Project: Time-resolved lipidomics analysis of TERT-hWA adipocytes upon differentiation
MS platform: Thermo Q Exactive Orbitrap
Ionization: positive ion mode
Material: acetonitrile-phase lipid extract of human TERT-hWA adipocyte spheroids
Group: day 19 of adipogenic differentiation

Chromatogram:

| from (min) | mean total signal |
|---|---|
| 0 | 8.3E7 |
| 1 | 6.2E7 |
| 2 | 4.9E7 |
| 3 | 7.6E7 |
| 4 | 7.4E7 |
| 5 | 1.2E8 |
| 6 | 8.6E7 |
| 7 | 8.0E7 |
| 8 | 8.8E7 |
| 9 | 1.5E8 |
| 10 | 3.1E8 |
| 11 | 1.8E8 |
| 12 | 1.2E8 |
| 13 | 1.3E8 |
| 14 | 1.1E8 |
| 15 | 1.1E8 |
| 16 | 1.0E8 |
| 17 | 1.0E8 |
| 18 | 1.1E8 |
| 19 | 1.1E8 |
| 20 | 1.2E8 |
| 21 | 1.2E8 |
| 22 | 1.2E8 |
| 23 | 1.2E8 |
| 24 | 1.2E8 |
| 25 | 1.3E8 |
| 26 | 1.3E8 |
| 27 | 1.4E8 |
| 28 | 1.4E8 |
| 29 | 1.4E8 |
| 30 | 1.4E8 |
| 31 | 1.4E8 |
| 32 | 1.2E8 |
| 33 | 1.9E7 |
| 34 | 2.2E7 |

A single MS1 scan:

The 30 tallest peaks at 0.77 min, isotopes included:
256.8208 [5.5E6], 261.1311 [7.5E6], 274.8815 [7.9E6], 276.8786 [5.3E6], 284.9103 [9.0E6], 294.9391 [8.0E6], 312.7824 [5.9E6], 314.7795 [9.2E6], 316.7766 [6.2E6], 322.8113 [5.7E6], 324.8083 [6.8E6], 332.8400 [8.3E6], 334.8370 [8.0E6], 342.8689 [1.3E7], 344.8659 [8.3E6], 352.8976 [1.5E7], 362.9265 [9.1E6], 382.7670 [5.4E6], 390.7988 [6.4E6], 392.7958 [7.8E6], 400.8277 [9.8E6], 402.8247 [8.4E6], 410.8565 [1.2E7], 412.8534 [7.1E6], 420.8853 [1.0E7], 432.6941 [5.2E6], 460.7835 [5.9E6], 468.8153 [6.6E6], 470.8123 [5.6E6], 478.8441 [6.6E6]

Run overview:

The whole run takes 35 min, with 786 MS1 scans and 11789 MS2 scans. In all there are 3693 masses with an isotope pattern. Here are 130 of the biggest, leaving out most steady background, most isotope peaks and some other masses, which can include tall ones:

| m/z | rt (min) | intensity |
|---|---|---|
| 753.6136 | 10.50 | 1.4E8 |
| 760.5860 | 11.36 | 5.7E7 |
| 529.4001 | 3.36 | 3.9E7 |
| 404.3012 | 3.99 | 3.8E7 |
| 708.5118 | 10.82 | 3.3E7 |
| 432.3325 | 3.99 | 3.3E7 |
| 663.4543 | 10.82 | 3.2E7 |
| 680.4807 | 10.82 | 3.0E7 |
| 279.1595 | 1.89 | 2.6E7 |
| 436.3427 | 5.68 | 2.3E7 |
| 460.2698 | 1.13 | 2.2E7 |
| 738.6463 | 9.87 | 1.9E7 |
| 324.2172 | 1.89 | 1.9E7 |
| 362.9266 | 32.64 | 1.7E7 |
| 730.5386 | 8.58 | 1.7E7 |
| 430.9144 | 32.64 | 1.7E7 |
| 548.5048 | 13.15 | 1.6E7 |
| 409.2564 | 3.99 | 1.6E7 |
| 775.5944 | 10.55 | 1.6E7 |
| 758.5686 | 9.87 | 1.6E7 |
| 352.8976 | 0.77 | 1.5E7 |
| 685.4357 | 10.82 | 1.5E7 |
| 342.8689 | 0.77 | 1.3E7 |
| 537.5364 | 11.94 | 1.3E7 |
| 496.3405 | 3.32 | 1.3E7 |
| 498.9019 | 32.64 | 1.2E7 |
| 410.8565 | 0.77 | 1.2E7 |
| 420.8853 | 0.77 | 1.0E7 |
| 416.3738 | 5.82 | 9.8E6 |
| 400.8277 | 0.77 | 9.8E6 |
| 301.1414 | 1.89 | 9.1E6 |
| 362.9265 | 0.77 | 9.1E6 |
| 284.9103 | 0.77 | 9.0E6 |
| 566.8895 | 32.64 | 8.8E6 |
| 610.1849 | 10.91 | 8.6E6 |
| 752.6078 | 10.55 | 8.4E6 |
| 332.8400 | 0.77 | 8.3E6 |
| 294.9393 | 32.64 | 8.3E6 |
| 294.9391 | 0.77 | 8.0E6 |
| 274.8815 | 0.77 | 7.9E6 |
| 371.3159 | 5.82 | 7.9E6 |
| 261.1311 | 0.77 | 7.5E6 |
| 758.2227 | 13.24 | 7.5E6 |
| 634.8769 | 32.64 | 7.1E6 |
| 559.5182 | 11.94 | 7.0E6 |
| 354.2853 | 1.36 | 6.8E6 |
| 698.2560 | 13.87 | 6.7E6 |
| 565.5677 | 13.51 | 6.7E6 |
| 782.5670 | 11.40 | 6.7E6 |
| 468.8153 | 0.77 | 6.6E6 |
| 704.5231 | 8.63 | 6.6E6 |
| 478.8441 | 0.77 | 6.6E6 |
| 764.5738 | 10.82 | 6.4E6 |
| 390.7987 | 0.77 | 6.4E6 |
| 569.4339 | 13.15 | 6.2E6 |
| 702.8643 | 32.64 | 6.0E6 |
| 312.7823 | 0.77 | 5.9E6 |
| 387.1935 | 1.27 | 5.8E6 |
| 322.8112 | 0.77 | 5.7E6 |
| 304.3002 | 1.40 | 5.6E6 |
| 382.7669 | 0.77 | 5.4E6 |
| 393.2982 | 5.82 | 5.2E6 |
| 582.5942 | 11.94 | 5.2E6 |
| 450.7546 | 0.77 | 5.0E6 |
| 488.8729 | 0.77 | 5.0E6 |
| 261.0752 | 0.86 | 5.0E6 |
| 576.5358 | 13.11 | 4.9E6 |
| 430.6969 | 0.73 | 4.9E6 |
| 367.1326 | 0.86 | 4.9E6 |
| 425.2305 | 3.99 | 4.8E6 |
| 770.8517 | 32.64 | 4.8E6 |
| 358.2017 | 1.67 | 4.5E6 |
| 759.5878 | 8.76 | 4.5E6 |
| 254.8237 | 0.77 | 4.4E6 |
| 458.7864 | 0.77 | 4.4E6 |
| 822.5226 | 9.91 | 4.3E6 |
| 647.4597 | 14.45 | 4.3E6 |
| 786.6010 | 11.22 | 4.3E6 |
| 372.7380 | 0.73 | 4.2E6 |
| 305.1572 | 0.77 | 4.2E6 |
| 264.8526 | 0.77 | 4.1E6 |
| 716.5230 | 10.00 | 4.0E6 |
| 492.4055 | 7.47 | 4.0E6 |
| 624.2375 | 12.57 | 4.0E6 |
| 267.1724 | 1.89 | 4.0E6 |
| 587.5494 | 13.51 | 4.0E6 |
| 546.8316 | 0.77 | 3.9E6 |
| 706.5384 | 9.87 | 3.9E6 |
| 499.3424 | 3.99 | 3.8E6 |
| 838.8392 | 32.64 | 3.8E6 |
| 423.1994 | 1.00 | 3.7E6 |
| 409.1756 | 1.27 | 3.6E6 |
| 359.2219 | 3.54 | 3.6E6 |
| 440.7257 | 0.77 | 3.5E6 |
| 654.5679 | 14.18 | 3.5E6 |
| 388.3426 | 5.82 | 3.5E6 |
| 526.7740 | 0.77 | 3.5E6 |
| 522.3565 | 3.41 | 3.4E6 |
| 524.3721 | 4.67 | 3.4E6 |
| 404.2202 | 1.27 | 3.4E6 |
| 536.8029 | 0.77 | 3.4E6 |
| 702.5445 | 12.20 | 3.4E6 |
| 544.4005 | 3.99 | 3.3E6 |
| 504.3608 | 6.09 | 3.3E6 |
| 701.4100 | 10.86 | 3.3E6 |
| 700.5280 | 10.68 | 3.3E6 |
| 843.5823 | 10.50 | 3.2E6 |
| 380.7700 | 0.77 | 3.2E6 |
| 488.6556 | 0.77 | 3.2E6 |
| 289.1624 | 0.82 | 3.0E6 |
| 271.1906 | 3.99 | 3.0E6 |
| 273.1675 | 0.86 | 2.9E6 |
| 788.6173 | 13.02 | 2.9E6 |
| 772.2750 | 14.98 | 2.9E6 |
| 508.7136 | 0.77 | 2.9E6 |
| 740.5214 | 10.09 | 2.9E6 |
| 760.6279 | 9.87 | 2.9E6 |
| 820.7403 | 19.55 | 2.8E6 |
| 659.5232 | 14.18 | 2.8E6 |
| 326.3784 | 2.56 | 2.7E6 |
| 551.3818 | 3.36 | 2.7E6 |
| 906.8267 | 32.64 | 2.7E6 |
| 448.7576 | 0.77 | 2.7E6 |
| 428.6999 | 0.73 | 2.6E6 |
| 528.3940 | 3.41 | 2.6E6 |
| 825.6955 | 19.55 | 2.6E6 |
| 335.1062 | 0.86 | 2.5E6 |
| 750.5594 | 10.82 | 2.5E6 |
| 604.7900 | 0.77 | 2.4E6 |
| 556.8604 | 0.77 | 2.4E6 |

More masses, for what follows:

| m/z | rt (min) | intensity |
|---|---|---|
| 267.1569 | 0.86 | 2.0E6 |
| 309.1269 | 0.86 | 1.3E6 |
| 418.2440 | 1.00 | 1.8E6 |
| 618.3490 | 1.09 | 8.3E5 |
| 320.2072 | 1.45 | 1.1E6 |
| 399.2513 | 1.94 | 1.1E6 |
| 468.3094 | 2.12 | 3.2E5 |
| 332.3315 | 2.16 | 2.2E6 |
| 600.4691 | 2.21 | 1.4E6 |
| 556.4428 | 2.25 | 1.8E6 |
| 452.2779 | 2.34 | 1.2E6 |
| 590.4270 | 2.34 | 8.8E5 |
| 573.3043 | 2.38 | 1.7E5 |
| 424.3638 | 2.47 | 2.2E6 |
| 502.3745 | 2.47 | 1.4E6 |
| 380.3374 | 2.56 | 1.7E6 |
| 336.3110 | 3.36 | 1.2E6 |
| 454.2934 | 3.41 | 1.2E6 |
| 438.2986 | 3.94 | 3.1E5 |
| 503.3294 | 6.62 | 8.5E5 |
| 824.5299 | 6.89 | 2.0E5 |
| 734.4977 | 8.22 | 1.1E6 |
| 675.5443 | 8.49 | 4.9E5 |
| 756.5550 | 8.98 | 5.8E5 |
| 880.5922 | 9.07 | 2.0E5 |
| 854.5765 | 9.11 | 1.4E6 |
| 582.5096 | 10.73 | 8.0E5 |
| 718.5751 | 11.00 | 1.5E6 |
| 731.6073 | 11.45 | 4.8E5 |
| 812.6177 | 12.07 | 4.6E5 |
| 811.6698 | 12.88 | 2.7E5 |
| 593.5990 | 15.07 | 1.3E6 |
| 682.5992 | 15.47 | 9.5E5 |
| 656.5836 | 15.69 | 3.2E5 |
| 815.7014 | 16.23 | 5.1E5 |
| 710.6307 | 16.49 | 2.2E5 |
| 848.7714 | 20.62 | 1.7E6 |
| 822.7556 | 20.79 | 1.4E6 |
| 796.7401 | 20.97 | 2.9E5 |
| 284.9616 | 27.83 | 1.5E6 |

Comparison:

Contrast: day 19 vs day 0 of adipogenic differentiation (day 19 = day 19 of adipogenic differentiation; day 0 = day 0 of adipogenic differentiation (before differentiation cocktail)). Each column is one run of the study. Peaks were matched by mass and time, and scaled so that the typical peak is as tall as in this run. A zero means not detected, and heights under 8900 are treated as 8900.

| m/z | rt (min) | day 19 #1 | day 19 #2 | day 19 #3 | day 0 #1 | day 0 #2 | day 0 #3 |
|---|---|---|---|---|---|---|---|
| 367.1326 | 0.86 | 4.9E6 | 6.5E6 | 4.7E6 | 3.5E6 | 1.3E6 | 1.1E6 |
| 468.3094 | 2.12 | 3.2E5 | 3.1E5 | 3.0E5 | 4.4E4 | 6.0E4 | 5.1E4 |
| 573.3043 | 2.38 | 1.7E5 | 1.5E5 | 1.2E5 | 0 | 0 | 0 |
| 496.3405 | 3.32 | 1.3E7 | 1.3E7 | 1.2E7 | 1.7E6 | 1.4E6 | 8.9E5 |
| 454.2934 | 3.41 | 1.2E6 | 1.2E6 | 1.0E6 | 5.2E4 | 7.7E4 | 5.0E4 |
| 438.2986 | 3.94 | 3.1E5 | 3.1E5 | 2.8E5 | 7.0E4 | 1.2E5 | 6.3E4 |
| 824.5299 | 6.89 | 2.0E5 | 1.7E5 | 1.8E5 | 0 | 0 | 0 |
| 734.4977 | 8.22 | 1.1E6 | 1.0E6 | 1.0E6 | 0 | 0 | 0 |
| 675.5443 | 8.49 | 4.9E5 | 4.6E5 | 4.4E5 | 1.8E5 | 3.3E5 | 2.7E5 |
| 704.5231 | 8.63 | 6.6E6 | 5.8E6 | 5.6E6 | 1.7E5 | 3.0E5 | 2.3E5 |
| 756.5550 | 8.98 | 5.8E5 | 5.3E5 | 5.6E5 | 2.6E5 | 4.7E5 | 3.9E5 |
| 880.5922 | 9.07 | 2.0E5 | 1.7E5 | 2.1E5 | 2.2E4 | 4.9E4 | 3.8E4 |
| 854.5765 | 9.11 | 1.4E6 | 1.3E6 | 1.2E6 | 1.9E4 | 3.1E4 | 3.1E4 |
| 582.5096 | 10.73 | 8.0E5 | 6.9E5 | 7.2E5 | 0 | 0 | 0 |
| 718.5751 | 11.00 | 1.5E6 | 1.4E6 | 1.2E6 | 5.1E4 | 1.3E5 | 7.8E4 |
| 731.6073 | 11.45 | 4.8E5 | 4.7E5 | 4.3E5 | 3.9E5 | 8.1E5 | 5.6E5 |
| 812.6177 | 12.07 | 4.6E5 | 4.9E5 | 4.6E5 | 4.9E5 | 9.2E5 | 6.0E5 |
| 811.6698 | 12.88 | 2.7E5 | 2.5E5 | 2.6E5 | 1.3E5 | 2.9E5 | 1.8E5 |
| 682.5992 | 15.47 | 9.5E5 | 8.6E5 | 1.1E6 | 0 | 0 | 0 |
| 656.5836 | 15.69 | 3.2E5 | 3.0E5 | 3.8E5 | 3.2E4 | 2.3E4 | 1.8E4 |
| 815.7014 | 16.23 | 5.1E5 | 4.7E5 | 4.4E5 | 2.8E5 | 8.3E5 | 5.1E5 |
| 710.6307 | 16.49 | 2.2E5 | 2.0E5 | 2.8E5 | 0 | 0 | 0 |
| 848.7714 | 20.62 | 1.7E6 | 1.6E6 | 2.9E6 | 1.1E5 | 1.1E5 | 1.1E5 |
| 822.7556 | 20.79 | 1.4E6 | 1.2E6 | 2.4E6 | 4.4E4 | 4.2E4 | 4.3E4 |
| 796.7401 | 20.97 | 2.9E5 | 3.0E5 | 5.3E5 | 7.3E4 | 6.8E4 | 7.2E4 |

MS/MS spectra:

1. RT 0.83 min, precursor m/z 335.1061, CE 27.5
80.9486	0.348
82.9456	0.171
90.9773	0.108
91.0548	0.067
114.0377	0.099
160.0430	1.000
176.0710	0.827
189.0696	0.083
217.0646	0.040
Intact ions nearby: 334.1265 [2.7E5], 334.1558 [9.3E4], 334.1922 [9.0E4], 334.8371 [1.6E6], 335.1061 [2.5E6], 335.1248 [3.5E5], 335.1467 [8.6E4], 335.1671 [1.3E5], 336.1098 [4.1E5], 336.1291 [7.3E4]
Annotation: Likely Penicillin G, CC1(C)SC2C(NC(=O)Cc3ccccc3)C(=O)N2C1C(=O)O or a close isomer (C16H18N2O4S, [M+H]+). Class: Peptidomimetics.
Fragment ions: 91.0548 C7H7+; 114.0377 C5H8NS+; 160.0430 C6H10NO2S+; 176.0710 C10H10NO2+; 217.0646 C8H13N2O3S+

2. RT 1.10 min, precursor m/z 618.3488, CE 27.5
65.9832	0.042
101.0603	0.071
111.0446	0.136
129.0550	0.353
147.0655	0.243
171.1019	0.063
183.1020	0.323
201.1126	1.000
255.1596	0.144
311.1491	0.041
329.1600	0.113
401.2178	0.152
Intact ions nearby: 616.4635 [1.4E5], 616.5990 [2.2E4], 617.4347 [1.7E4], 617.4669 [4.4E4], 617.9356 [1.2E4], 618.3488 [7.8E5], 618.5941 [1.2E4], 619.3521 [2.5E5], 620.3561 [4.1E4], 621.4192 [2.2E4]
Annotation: Likely (AA-BD)3 cyclic, O=C1CCCCC(=O)OCCCCOC(=O)CCCCC(=O)OCCCCOC(=O)CCCCC(=O)OCCCCO1 (C30H48O12, [M+NH4]+). Class: Carboxylic acids and derivatives.
Ranked candidates for C30H48O12 [M+NH4]+: (AA-BD)3 cyclic, O=C1CCCCC(=O)OCCCCOC(=O)CCCCC(=O)OCCCCOC(=O)CCCCC(=O)OCCCCO1 81%; none of these 19%
Fragment ions: 101.0603 C5H9O2+; 111.0446 C6H7O2+; 129.0550 C6H9O3+; 147.0655 C6H11O4+; 171.1019 C9H15O3+; 183.1020 C10H15O3+; 201.1126 C10H17O4+; 255.1596 C14H23O4+; 311.1491 C16H23O6+; 329.1600 C16H25O7+; 401.2178 C20H33O8+

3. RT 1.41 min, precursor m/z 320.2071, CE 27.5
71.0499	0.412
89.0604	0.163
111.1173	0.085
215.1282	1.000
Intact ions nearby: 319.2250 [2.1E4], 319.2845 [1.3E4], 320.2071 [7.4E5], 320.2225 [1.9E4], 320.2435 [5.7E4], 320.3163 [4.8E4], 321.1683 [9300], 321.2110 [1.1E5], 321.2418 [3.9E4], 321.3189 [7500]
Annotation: Likely Tributyrin (C4:0), CCCC(=O)OCC(COC(=O)CCC)OC(=O)CCC (C15H26O6, [M+NH4]+).
Ranked candidates for C15H26O6 [M+NH4]+: Tributyrin (C4:0), CCCC(=O)OCC(COC(=O)CCC)OC(=O)CCC 80%; 2,3-bis(2-methylpropanoyloxy)propyl 2-methylpropanoate, CC(C)C(=O)OCC(COC(=O)C(C)C)OC(=O)C(C)C 4%; none of these 16%
Fragment ions: 71.0499 C4H7O+; 89.0604 C4H9O2+; 111.1173 C8H15+; 215.1282 C11H19O4+

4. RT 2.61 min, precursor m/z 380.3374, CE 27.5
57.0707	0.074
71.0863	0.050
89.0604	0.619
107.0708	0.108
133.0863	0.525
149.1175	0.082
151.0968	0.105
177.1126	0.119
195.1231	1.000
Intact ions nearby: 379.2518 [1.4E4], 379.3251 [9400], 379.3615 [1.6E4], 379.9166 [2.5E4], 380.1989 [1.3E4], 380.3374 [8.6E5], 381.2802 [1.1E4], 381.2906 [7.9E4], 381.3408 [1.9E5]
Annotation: [M+NH4]+ of C20H42O5; a weak lead is 3,6,9,12-Tetraoxatetracosan-1-ol, CCCCCCCCCCCCOCCOCCOCCOCCO or something close to it.
Fragment ions: 57.0707 C4H9+; 71.0863 C5H11+; 107.0708 C4H11O3+; 149.1175 C7H17O3+; 151.0968 C6H15O4+; 195.1231 C8H19O5+

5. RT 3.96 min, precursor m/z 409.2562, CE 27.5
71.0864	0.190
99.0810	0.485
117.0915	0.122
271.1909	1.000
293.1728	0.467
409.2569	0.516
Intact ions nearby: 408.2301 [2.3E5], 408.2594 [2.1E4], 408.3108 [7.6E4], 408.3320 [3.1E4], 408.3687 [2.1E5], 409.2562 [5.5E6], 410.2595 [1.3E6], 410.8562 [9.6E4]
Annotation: Likely Tricaproin (C6:0), CCCCCC(=O)OCC(COC(=O)CCCCC)OC(=O)CCCCC (C21H38O6, [M+Na]+).
Ranked candidates for C21H38O6 [M+Na]+: Tricaproin (C6:0), CCCCCC(=O)OCC(COC(=O)CCCCC)OC(=O)CCCCC 71%; 2,3-bis(2-methylpentanoyloxy)propyl 2-methylpentanoate, CCCC(C)C(=O)OCC(COC(=O)C(C)CCC)OC(=O)C(C)CCC 4%; 2,3-bis(2-ethylbutanoyloxy)propyl 2-ethylbutanoate, CCC(CC)C(=O)OCC(COC(=O)C(CC)CC)OC(=O)C(CC)CC 4%; none of these 21%
Fragment ions: 71.0864 C5H11+; 99.0810 C6H11O+; 117.0915 C6H13O2+; 271.1909 C15H27O4+; 293.1728 C15H26NaO4+; 409.2569 C21H38NaO6+ (precursor)

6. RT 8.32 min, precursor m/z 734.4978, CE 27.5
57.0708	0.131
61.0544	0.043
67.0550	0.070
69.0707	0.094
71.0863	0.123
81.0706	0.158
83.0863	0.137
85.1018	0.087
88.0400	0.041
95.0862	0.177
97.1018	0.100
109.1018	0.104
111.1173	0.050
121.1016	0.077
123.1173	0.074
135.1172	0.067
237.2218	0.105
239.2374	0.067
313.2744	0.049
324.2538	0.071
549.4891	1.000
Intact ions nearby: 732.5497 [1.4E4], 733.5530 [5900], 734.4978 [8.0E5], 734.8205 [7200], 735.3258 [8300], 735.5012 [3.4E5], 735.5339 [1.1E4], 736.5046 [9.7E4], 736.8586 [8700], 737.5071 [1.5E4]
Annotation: [M+H]+ of PS 32:1, C38H72NO10P (rule-based lipid annotation).
Fragment ions: 57.0708 C4H9+; 67.0550 C5H7+; 69.0707 C5H9+; 71.0863 C5H11+; 81.0706 C6H9+; 83.0863 C6H11+; 85.1018 C6H13+; 88.0400 C3H6NO2+; 95.0862 C7H11+; 97.1018 C7H13+; 109.1018 C8H13+; 111.1173 C8H15+; 121.1016 C9H13+; 123.1173 C9H15+; 135.1172 C10H15+; 237.2218 C16H29O+; 239.2374 C16H31O+; 313.2744 C19H37O3+; 324.2538 C19H34NO3+; 549.4891 C35H65O4+

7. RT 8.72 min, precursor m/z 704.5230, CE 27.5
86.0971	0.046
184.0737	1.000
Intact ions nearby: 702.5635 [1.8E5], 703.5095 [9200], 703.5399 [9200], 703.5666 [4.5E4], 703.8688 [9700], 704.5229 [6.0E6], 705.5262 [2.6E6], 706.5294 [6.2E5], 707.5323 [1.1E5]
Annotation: [M+H]+ of PC 30:1, C38H74NO8P.
Fragment ions: 86.0971 C5H12N+; 184.0737 C5H15NO4P+

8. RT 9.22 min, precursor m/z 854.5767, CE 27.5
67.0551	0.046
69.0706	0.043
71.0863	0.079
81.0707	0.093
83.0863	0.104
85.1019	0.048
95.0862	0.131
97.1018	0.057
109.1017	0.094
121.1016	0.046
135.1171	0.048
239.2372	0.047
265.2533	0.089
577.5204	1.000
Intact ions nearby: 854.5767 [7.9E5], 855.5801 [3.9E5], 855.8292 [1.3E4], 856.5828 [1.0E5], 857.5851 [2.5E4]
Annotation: Level 3: PI 34:1 | C43H81O13P | [M+NH4]+.
Fragment ions: 67.0551 C5H7+; 69.0706 C5H9+; 71.0863 C5H11+; 81.0707 C6H9+; 83.0863 C6H11+; 85.1019 C6H13+; 95.0862 C7H11+; 97.1018 C7H13+; 109.1017 C8H13+; 121.1016 C9H13+; 135.1171 C10H15+; 239.2372 C16H31O+; 265.2533 C18H33O+; 577.5204 C37H69O4+

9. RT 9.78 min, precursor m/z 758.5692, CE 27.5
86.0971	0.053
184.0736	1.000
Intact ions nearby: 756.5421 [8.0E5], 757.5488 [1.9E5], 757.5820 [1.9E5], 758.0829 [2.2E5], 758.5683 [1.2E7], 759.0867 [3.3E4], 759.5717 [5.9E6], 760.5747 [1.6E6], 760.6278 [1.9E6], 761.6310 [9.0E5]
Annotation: [M+H]+ of PC 34:2, C42H80NO8P.
Fragment ions: 86.0971 C5H12N+; 184.0736 C5H15NO4P+

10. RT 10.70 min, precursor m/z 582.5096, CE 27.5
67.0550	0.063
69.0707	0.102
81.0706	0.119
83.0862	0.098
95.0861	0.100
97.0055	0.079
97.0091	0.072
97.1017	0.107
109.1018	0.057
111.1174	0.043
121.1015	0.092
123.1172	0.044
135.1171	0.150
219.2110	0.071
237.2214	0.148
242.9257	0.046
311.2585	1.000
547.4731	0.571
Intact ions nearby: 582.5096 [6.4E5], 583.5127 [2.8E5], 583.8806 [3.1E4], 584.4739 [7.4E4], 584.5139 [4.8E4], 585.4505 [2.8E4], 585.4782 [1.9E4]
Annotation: DG 16:1_16:1, C35H64O5, [M+NH4]+; diacylglycerol by its class-specific fragments. Double-bond positions are not determined.
Fragment ions: 67.0550 C5H7+; 69.0707 C5H9+; 81.0706 C6H9+; 83.0862 C6H11+; 95.0861 C7H11+; 97.1017 C7H13+; 109.1018 C8H13+; 111.1174 C8H15+; 121.1015 C9H13+; 123.1172 C9H15+; 135.1171 C10H15+; 219.2110 C16H27+; 237.2214 C16H29O+; 311.2585 C19H35O3+; 547.4731 C35H63O4+ (loss of H2O + NH3)

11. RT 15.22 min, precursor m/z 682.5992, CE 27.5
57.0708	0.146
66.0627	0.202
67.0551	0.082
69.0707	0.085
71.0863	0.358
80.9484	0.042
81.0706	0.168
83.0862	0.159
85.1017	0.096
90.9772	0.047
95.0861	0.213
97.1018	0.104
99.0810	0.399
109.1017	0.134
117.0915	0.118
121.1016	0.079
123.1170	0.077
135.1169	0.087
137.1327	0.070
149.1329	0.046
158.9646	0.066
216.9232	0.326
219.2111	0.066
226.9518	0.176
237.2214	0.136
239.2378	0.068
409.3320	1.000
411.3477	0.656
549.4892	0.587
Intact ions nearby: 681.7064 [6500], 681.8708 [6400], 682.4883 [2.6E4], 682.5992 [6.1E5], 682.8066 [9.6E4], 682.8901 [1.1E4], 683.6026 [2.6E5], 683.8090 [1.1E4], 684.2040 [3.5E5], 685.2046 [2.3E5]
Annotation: Level 3: TG 38:1 | C41H76O6 | [M+NH4]+.
Fragment ions: 57.0708 C4H9+; 67.0551 C5H7+; 69.0707 C5H9+; 71.0863 C5H11+; 81.0706 C6H9+; 83.0862 C6H11+; 85.1017 C6H13+; 95.0861 C7H11+; 97.1018 C7H13+; 99.0810 C6H11O+; 109.1017 C8H13+; 117.0915 C6H13O2+; 121.1016 C9H13+; 123.1170 C9H15+; 135.1169 C10H15+; 137.1327 C10H17+; 149.1329 C11H17+; 219.2111 C16H27+; 237.2214 C16H29O+; 239.2378 C16H31O+; 409.3320 C25H45O4+; 411.3477 C25H47O4+; 549.4892 C35H65O4+

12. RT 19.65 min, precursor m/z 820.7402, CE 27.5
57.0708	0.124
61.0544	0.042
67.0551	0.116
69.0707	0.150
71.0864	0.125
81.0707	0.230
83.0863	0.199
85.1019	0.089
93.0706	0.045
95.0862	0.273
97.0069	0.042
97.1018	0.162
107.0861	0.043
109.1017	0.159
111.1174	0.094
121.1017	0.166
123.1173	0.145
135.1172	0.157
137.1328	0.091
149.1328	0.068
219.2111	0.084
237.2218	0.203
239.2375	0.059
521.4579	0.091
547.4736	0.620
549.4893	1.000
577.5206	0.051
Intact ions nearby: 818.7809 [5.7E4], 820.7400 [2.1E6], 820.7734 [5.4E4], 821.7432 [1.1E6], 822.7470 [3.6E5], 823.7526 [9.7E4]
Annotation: Level 3: TG 48:2 | C51H94O6 | [M+NH4]+. Only the total of carbons and double bonds is known.
Fragment ions: 57.0708 C4H9+; 67.0551 C5H7+; 69.0707 C5H9+; 71.0864 C5H11+; 81.0707 C6H9+; 83.0863 C6H11+; 85.1019 C6H13+; 93.0706 C7H9+; 95.0862 C7H11+; 97.1018 C7H13+; 107.0861 C8H11+; 109.1017 C8H13+; 111.1174 C8H15+; 121.1017 C9H13+; 123.1173 C9H15+; 135.1172 C10H15+; 137.1328 C10H17+; 149.1328 C11H17+; 219.2111 C16H27+; 237.2218 C16H29O+; 239.2375 C16H31O+; 521.4579 C33H61O4+; 547.4736 C35H63O4+; 549.4893 C35H65O4+; 577.5206 C37H69O4+

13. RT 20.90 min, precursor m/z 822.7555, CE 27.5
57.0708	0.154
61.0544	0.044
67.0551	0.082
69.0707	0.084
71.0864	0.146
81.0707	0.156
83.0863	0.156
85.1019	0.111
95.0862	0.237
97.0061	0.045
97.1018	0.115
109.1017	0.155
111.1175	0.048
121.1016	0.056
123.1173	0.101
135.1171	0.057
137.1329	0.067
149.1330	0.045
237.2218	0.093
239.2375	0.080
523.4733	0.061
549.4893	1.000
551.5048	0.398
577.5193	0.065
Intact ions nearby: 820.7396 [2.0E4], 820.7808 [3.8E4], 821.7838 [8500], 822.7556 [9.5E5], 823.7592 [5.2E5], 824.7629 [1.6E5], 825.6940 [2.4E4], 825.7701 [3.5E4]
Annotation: [M+NH4]+ of TG 48:1, C51H96O6 (rule-based lipid annotation).
Fragment ions: 57.0708 C4H9+; 67.0551 C5H7+; 69.0707 C5H9+; 71.0864 C5H11+; 81.0707 C6H9+; 83.0863 C6H11+; 85.1019 C6H13+; 95.0862 C7H11+; 97.1018 C7H13+; 109.1017 C8H13+; 111.1175 C8H15+; 121.1016 C9H13+; 123.1173 C9H15+; 135.1171 C10H15+; 137.1329 C10H17+; 149.1330 C11H17+; 237.2218 C16H29O+; 239.2375 C16H31O+; 523.4733 C33H63O4+; 549.4893 C35H65O4+; 551.5048 C35H67O4+; 577.5193 C37H69O4+

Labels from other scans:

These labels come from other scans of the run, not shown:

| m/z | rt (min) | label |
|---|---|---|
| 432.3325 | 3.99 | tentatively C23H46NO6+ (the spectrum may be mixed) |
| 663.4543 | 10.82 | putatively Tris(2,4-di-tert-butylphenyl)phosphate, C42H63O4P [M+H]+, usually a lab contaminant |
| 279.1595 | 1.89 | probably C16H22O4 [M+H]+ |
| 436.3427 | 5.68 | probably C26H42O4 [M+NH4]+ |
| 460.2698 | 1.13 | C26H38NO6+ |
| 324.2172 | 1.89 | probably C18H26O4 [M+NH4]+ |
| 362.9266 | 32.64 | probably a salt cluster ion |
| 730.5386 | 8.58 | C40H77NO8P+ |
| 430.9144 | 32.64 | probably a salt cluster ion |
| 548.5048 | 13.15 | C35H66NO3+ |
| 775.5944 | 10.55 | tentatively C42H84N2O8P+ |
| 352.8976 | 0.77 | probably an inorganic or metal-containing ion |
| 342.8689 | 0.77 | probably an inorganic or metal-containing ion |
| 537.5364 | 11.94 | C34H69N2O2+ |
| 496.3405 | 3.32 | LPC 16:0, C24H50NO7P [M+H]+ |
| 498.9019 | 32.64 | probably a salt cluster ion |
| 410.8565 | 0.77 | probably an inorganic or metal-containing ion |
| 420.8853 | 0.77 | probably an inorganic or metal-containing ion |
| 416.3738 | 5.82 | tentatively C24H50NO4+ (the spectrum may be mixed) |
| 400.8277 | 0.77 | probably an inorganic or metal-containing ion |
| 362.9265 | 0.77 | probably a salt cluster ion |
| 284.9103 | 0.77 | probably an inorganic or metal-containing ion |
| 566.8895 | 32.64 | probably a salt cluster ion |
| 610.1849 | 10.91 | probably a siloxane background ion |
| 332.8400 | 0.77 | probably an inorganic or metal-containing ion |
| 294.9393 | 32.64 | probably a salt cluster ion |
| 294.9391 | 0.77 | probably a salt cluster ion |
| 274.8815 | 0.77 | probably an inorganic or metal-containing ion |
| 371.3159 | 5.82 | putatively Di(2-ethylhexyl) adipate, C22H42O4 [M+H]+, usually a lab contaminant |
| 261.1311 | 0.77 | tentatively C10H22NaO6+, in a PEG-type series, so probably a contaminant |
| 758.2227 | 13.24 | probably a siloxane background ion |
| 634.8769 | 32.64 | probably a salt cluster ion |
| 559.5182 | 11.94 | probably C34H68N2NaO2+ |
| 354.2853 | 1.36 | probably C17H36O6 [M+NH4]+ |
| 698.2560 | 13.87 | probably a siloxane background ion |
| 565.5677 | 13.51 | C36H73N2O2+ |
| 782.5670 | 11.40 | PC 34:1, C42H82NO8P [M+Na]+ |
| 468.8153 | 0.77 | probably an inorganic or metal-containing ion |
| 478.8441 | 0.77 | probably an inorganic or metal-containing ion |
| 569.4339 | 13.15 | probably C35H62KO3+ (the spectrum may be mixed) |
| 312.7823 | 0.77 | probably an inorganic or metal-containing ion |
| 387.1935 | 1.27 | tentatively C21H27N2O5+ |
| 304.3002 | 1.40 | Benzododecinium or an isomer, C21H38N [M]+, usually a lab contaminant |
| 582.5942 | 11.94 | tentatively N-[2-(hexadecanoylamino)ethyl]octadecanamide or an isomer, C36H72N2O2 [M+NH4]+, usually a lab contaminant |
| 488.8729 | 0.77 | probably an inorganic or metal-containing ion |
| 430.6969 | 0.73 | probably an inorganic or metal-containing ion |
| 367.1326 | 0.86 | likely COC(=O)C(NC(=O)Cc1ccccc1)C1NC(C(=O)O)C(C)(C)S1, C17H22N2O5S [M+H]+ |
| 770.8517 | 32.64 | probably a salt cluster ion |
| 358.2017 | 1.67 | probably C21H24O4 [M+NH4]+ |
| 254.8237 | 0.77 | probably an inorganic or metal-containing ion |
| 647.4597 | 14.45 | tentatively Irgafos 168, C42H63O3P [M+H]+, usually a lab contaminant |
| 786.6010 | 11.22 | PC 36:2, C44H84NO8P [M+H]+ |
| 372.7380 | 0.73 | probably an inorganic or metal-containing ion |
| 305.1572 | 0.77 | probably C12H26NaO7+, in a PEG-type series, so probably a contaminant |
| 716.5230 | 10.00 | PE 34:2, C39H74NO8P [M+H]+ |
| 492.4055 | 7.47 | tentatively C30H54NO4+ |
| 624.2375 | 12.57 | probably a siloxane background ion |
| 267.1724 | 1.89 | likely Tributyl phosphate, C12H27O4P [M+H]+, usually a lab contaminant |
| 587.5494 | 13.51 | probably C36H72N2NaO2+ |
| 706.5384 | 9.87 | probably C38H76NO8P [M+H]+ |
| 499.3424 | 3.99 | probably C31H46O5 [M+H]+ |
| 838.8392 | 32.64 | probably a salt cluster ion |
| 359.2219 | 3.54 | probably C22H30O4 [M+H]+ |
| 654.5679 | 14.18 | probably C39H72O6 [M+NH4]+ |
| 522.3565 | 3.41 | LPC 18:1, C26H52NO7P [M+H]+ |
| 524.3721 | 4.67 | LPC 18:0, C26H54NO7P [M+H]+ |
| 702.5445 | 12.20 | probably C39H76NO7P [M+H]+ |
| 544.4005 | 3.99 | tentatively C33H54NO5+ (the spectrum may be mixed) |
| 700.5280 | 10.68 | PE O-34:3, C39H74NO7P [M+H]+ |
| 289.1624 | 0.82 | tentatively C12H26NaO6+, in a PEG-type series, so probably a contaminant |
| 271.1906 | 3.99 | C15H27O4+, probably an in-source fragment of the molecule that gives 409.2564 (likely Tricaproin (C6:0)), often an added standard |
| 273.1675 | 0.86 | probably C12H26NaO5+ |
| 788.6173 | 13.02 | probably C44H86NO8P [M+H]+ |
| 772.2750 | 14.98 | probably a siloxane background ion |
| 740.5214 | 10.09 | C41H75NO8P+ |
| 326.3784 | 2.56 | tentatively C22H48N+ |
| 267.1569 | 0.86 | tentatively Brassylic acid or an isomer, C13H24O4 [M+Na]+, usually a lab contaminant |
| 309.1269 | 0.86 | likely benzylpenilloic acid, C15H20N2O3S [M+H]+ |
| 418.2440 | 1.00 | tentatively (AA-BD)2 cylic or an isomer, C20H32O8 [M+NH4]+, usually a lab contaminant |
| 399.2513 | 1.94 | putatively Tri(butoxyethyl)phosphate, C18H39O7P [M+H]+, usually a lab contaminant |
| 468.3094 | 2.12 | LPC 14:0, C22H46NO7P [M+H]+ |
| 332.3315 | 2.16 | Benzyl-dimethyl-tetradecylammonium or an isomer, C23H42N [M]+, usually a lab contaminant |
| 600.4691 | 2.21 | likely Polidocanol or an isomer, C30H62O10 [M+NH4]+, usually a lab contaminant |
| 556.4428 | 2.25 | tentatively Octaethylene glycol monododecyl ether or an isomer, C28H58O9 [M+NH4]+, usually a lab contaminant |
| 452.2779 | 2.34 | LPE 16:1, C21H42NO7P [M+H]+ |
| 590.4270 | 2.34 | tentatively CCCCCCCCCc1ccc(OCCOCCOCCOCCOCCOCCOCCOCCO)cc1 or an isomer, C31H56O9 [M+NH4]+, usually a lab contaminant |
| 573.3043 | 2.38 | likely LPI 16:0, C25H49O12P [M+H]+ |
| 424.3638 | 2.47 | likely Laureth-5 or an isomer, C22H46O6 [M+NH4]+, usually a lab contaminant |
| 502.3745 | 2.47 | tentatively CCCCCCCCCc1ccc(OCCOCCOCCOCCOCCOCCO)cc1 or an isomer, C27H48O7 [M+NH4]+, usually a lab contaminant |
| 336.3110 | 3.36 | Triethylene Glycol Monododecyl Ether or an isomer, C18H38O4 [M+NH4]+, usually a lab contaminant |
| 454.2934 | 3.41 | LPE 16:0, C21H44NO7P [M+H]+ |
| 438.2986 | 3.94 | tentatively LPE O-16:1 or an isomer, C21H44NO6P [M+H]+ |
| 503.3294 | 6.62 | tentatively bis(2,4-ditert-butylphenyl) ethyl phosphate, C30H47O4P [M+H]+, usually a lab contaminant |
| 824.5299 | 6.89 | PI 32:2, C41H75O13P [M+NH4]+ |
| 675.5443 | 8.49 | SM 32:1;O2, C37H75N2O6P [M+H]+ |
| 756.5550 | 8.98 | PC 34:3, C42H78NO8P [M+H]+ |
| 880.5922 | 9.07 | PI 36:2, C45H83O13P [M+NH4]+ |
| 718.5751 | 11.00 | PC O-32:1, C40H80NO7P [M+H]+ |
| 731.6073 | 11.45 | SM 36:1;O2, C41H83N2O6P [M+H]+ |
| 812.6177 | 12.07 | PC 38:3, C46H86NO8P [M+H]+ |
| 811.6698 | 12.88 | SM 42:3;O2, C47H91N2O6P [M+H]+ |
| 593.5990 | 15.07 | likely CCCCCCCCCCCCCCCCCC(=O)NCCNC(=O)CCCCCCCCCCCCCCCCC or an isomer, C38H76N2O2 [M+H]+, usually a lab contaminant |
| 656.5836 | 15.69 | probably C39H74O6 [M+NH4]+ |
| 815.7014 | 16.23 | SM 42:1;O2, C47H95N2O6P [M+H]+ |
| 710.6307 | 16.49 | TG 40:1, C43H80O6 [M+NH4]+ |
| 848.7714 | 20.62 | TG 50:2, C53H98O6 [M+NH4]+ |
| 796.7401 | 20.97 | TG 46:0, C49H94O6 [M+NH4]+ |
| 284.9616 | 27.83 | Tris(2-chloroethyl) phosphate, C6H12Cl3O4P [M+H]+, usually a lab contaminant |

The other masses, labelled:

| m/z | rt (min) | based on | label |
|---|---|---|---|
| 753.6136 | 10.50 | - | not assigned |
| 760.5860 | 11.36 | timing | probably [M+H]+ of the molecule that gives 782.5670 (PC 34:1) |
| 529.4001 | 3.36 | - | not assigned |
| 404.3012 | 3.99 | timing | probably [M+NH4]+ of the molecule that gives 409.2564 (likely Tricaproin (C6:0)), often an added standard |
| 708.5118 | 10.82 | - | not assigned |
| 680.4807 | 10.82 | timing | probably [M+NH4]+ of the molecule that gives 663.4543 (putatively Tris(2,4-di-tert-butylphenyl)phosphate), usually a lab contaminant |
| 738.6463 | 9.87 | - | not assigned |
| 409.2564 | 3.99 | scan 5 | likely Tricaproin (C6:0), C21H38O6 [M+Na]+, often an added standard |
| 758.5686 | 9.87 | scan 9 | PC 34:2, C42H80NO8P [M+H]+ |
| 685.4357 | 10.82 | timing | probably [M+Na]+ of the molecule that gives 663.4543 (putatively Tris(2,4-di-tert-butylphenyl)phosphate), usually a lab contaminant |
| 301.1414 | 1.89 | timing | probably [M+Na]+ of the molecule that gives 279.1595 (C16H22O4) |
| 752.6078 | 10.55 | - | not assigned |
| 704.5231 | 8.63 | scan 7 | PC 30:1, C38H74NO8P [M+H]+ |
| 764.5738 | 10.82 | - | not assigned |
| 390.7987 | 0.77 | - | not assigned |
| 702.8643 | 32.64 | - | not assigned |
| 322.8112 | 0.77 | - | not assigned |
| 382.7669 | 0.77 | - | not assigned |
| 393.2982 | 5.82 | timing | probably [M+Na]+ of the molecule that gives 371.3159 (putatively Di(2-ethylhexyl) adipate), usually a lab contaminant |
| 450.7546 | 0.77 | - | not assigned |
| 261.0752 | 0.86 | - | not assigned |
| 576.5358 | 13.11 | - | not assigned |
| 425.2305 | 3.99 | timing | probably [M+K]+ of the molecule that gives 409.2564 (likely Tricaproin (C6:0)), often an added standard |
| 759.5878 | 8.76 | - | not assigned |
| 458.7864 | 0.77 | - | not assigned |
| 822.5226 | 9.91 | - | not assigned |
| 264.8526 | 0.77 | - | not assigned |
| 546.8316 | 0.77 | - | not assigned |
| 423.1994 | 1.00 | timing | probably [M+Na]+ of the molecule that gives 418.2440 (tentatively (AA-BD)2 cylic or an isomer), usually a lab contaminant |
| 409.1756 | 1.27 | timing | probably [M+Na]+ of the molecule that gives 387.1935 (tentatively C21H26N2O5) |
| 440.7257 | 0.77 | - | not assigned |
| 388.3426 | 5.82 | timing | probably [M+NH4]+ of the molecule that gives 371.3159 (putatively Di(2-ethylhexyl) adipate), usually a lab contaminant |
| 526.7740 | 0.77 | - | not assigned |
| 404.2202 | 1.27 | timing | probably [M+NH4]+ of the molecule that gives 387.1935 (tentatively C21H26N2O5) |
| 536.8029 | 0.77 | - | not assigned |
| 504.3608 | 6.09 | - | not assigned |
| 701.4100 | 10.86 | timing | probably [M+K]+ of the molecule that gives 663.4543 (putatively Tris(2,4-di-tert-butylphenyl)phosphate), usually a lab contaminant |
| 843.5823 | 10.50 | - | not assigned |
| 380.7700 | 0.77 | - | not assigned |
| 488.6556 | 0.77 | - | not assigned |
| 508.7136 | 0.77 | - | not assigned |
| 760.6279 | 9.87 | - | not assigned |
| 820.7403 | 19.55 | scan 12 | TG 48:2, C51H94O6 [M+NH4]+ |
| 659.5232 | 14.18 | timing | probably [M+Na]+ of the molecule that gives 654.5679 (C39H72O6) |
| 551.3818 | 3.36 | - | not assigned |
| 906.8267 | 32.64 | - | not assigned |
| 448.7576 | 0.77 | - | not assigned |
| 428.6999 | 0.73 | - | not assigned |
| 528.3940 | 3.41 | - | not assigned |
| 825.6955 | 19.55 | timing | probably [M+Na]+ of the molecule that gives 820.7403 (TG 48:2) |
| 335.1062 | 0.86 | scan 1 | likely Penicillin G or an isomer, C16H18N2O4S [M+H]+ |
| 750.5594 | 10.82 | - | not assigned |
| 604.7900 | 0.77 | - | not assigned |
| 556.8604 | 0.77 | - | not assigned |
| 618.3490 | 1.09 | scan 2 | likely (AA-BD)3 cyclic, C30H48O12 [M+NH4]+, usually a lab contaminant |
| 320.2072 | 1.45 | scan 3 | likely Tributyrin (C4:0), C15H26O6 [M+NH4]+ |
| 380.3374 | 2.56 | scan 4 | tentatively 3,6,9,12-Tetraoxatetracosan-1-ol or an isomer, C20H42O5 [M+NH4]+, usually a lab contaminant |
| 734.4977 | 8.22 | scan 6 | PS 32:1, C38H72NO10P [M+H]+ |
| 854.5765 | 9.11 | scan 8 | PI 34:1, C43H81O13P [M+NH4]+ |
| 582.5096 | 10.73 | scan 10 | DG 16:1_16:1, C35H64O5 [M+NH4]+ |
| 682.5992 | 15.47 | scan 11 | TG 38:1, C41H76O6 [M+NH4]+ |
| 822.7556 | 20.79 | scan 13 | TG 48:1, C51H96O6 [M+NH4]+ |

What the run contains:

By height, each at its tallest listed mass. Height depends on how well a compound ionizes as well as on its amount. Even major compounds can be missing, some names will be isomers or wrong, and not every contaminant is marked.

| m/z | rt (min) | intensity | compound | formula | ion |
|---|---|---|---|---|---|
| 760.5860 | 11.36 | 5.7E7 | PC 34:1 | C42H82NO8P | probably [M+H]+ |
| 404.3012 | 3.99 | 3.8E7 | likely Tricaproin (C6:0), often an added standard | C21H38O6 | probably [M+NH4]+ |
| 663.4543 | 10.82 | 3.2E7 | putatively Tris(2,4-di-tert-butylphenyl)phosphate, usually a lab contaminant | C42H63O4P | [M+H]+ |
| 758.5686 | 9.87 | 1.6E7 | PC 34:2 | C42H80NO8P | [M+H]+ |
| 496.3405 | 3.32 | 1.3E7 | LPC 16:0 | C24H50NO7P | [M+H]+ |
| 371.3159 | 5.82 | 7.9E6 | putatively Di(2-ethylhexyl) adipate, usually a lab contaminant | C22H42O4 | [M+H]+ |
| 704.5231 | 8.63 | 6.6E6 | PC 30:1 | C38H74NO8P | [M+H]+ |
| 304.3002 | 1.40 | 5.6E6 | Benzododecinium or an isomer, usually a lab contaminant | C21H38N | [M]+ |
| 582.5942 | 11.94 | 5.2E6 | tentatively N-[2-(hexadecanoylamino)ethyl]octadecanamide or an isomer, usually a lab contaminant | C36H72N2O2 | [M+NH4]+ |
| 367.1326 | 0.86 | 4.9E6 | likely COC(=O)C(NC(=O)Cc1ccccc1)C1NC(C(=O)O)C(C)(C)S1 | C17H22N2O5S | [M+H]+ |
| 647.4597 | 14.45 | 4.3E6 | tentatively Irgafos 168, usually a lab contaminant | C42H63O3P | [M+H]+ |
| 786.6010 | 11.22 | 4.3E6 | PC 36:2 | C44H84NO8P | [M+H]+ |
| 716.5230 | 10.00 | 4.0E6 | PE 34:2 | C39H74NO8P | [M+H]+ |
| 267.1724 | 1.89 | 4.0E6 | likely Tributyl phosphate, usually a lab contaminant | C12H27O4P | [M+H]+ |
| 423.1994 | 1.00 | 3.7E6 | tentatively (AA-BD)2 cylic or an isomer, usually a lab contaminant | C20H32O8 | probably [M+Na]+ |
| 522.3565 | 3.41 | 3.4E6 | LPC 18:1 | C26H52NO7P | [M+H]+ |
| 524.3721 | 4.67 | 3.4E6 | LPC 18:0 | C26H54NO7P | [M+H]+ |
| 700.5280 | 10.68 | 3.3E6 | PE O-34:3 | C39H74NO7P | [M+H]+ |
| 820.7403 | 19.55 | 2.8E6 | TG 48:2 | C51H94O6 | [M+NH4]+ |
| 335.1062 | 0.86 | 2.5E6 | likely Penicillin G or an isomer | C16H18N2O4S | [M+H]+ |
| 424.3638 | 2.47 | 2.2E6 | likely Laureth-5 or an isomer, usually a lab contaminant | C22H46O6 | [M+NH4]+ |
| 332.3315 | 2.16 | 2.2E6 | Benzyl-dimethyl-tetradecylammonium or an isomer, usually a lab contaminant | C23H42N | [M]+ |
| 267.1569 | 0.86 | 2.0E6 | tentatively Brassylic acid or an isomer, usually a lab contaminant | C13H24O4 | [M+Na]+ |
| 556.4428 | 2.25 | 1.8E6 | tentatively Octaethylene glycol monododecyl ether or an isomer, usually a lab contaminant | C28H58O9 | [M+NH4]+ |
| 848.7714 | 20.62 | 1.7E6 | TG 50:2 | C53H98O6 | [M+NH4]+ |
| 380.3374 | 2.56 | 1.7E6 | tentatively 3,6,9,12-Tetraoxatetracosan-1-ol or an isomer, usually a lab contaminant | C20H42O5 | [M+NH4]+ |
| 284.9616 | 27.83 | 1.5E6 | Tris(2-chloroethyl) phosphate, usually a lab contaminant | C6H12Cl3O4P | [M+H]+ |
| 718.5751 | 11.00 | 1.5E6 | PC O-32:1 | C40H80NO7P | [M+H]+ |
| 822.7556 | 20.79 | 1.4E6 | TG 48:1 | C51H96O6 | [M+NH4]+ |
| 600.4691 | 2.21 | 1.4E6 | likely Polidocanol or an isomer, usually a lab contaminant | C30H62O10 | [M+NH4]+ |
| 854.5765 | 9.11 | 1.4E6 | PI 34:1 | C43H81O13P | [M+NH4]+ |
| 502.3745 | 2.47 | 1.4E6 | tentatively CCCCCCCCCc1ccc(OCCOCCOCCOCCOCCOCCO)cc1 or an isomer, usually a lab contaminant | C27H48O7 | [M+NH4]+ |
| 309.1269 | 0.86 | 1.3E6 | likely benzylpenilloic acid | C15H20N2O3S | [M+H]+ |
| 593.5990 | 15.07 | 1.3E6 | likely CCCCCCCCCCCCCCCCCC(=O)NCCNC(=O)CCCCCCCCCCCCCCCCC or an isomer, usually a lab contaminant | C38H76N2O2 | [M+H]+ |
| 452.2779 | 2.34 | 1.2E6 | LPE 16:1 | C21H42NO7P | [M+H]+ |
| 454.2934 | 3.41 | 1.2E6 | LPE 16:0 | C21H44NO7P | [M+H]+ |
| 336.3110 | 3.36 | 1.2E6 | Triethylene Glycol Monododecyl Ether or an isomer, usually a lab contaminant | C18H38O4 | [M+NH4]+ |
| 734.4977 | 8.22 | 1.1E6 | PS 32:1 | C38H72NO10P | [M+H]+ |
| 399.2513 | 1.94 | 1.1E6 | putatively Tri(butoxyethyl)phosphate, usually a lab contaminant | C18H39O7P | [M+H]+ |
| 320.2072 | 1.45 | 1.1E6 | likely Tributyrin (C4:0) | C15H26O6 | [M+NH4]+ |
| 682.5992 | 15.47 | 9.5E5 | TG 38:1 | C41H76O6 | [M+NH4]+ |
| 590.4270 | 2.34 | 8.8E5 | tentatively CCCCCCCCCc1ccc(OCCOCCOCCOCCOCCOCCOCCOCCO)cc1 or an isomer, usually a lab contaminant | C31H56O9 | [M+NH4]+ |
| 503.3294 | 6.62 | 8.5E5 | tentatively bis(2,4-ditert-butylphenyl) ethyl phosphate, usually a lab contaminant | C30H47O4P | [M+H]+ |
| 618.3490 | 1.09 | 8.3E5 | likely (AA-BD)3 cyclic, usually a lab contaminant | C30H48O12 | [M+NH4]+ |
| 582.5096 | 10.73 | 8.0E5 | DG 16:1_16:1 | C35H64O5 | [M+NH4]+ |

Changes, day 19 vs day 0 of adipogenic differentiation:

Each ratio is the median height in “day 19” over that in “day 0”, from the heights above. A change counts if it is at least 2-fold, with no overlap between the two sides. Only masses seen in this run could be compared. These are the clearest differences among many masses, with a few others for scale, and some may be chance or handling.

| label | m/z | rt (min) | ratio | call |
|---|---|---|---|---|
| PS 32:1, C38H72NO10P [M+H]+ | 734.4977 | 8.22 | over 110 | up in day 19, not detected in day 0 |
| TG 38:1, C41H76O6 [M+NH4]+ | 682.5992 | 15.47 | over 110 | up in day 19, not detected in day 0 |
| DG 16:1_16:1, C35H64O5 [M+NH4]+ | 582.5096 | 10.73 | over 81 | up in day 19, not detected in day 0 |
| PI 34:1, C43H81O13P [M+NH4]+ | 854.5765 | 9.11 | 42 | up in day 19 |
| TG 48:1, C51H96O6 [M+NH4]+ | 822.7556 | 20.79 | 33 | up in day 19 |
| PC 30:1, C38H74NO8P [M+H]+ | 704.5231 | 8.63 | 25 | up in day 19 |
| TG 40:1, C43H80O6 [M+NH4]+ | 710.6307 | 16.49 | over 25 | up in day 19, not detected in day 0 |
| LPE 16:0, C21H44NO7P [M+H]+ | 454.2934 | 3.41 | 23 | up in day 19 |
| PI 32:2, C41H75O13P [M+NH4]+ | 824.5299 | 6.89 | over 20 | up in day 19, not detected in day 0 |
| PC O-32:1, C40H80NO7P [M+H]+ | 718.5751 | 11.00 | 18 | up in day 19 |
| likely LPI 16:0, C25H49O12P [M+H]+ | 573.3043 | 2.38 | over 17 | up in day 19, not detected in day 0 |
| TG 50:2, C53H98O6 [M+NH4]+ | 848.7714 | 20.62 | 15 | up in day 19 |
| probably C39H74O6 [M+NH4]+ | 656.5836 | 15.69 | 14 | up in day 19 |
| LPC 16:0, C24H50NO7P [M+H]+ | 496.3405 | 3.32 | 9.3 | up in day 19 |
| LPC 14:0, C22H46NO7P [M+H]+ | 468.3094 | 2.12 | 6.1 | up in day 19 |
| PI 36:2, C45H83O13P [M+NH4]+ | 880.5922 | 9.07 | 5.3 | up in day 19 |
| tentatively LPE O-16:1 or an isomer, C21H44NO6P [M+H]+ | 438.2986 | 3.94 | 4.4 | up in day 19 |
| TG 46:0, C49H94O6 [M+NH4]+ | 796.7401 | 20.97 | 4.2 | up in day 19 |
| likely COC(=O)C(NC(=O)Cc1ccccc1)C1NC(C(=O)O)C(C)(C)S1, C17H22N2O5S [M+H]+ | 367.1326 | 0.86 | 3.8 | up in day 19 |
| SM 32:1;O2, C37H75N2O6P [M+H]+ | 675.5443 | 8.49 | 1.7 | no clear difference |
| SM 42:3;O2, C47H91N2O6P [M+H]+ | 811.6698 | 12.88 | 1.4 | no clear difference |
| PC 34:3, C42H78NO8P [M+H]+ | 756.5550 | 8.98 | 1.4 | no clear difference |
| SM 42:1;O2, C47H95N2O6P [M+H]+ | 815.7014 | 16.23 | 0.92 | no clear difference |
| SM 36:1;O2, C41H83N2O6P [M+H]+ | 731.6073 | 11.45 | 0.84 | no clear difference |
| PC 38:3, C46H86NO8P [M+H]+ | 812.6177 | 12.07 | 0.77 | no clear difference |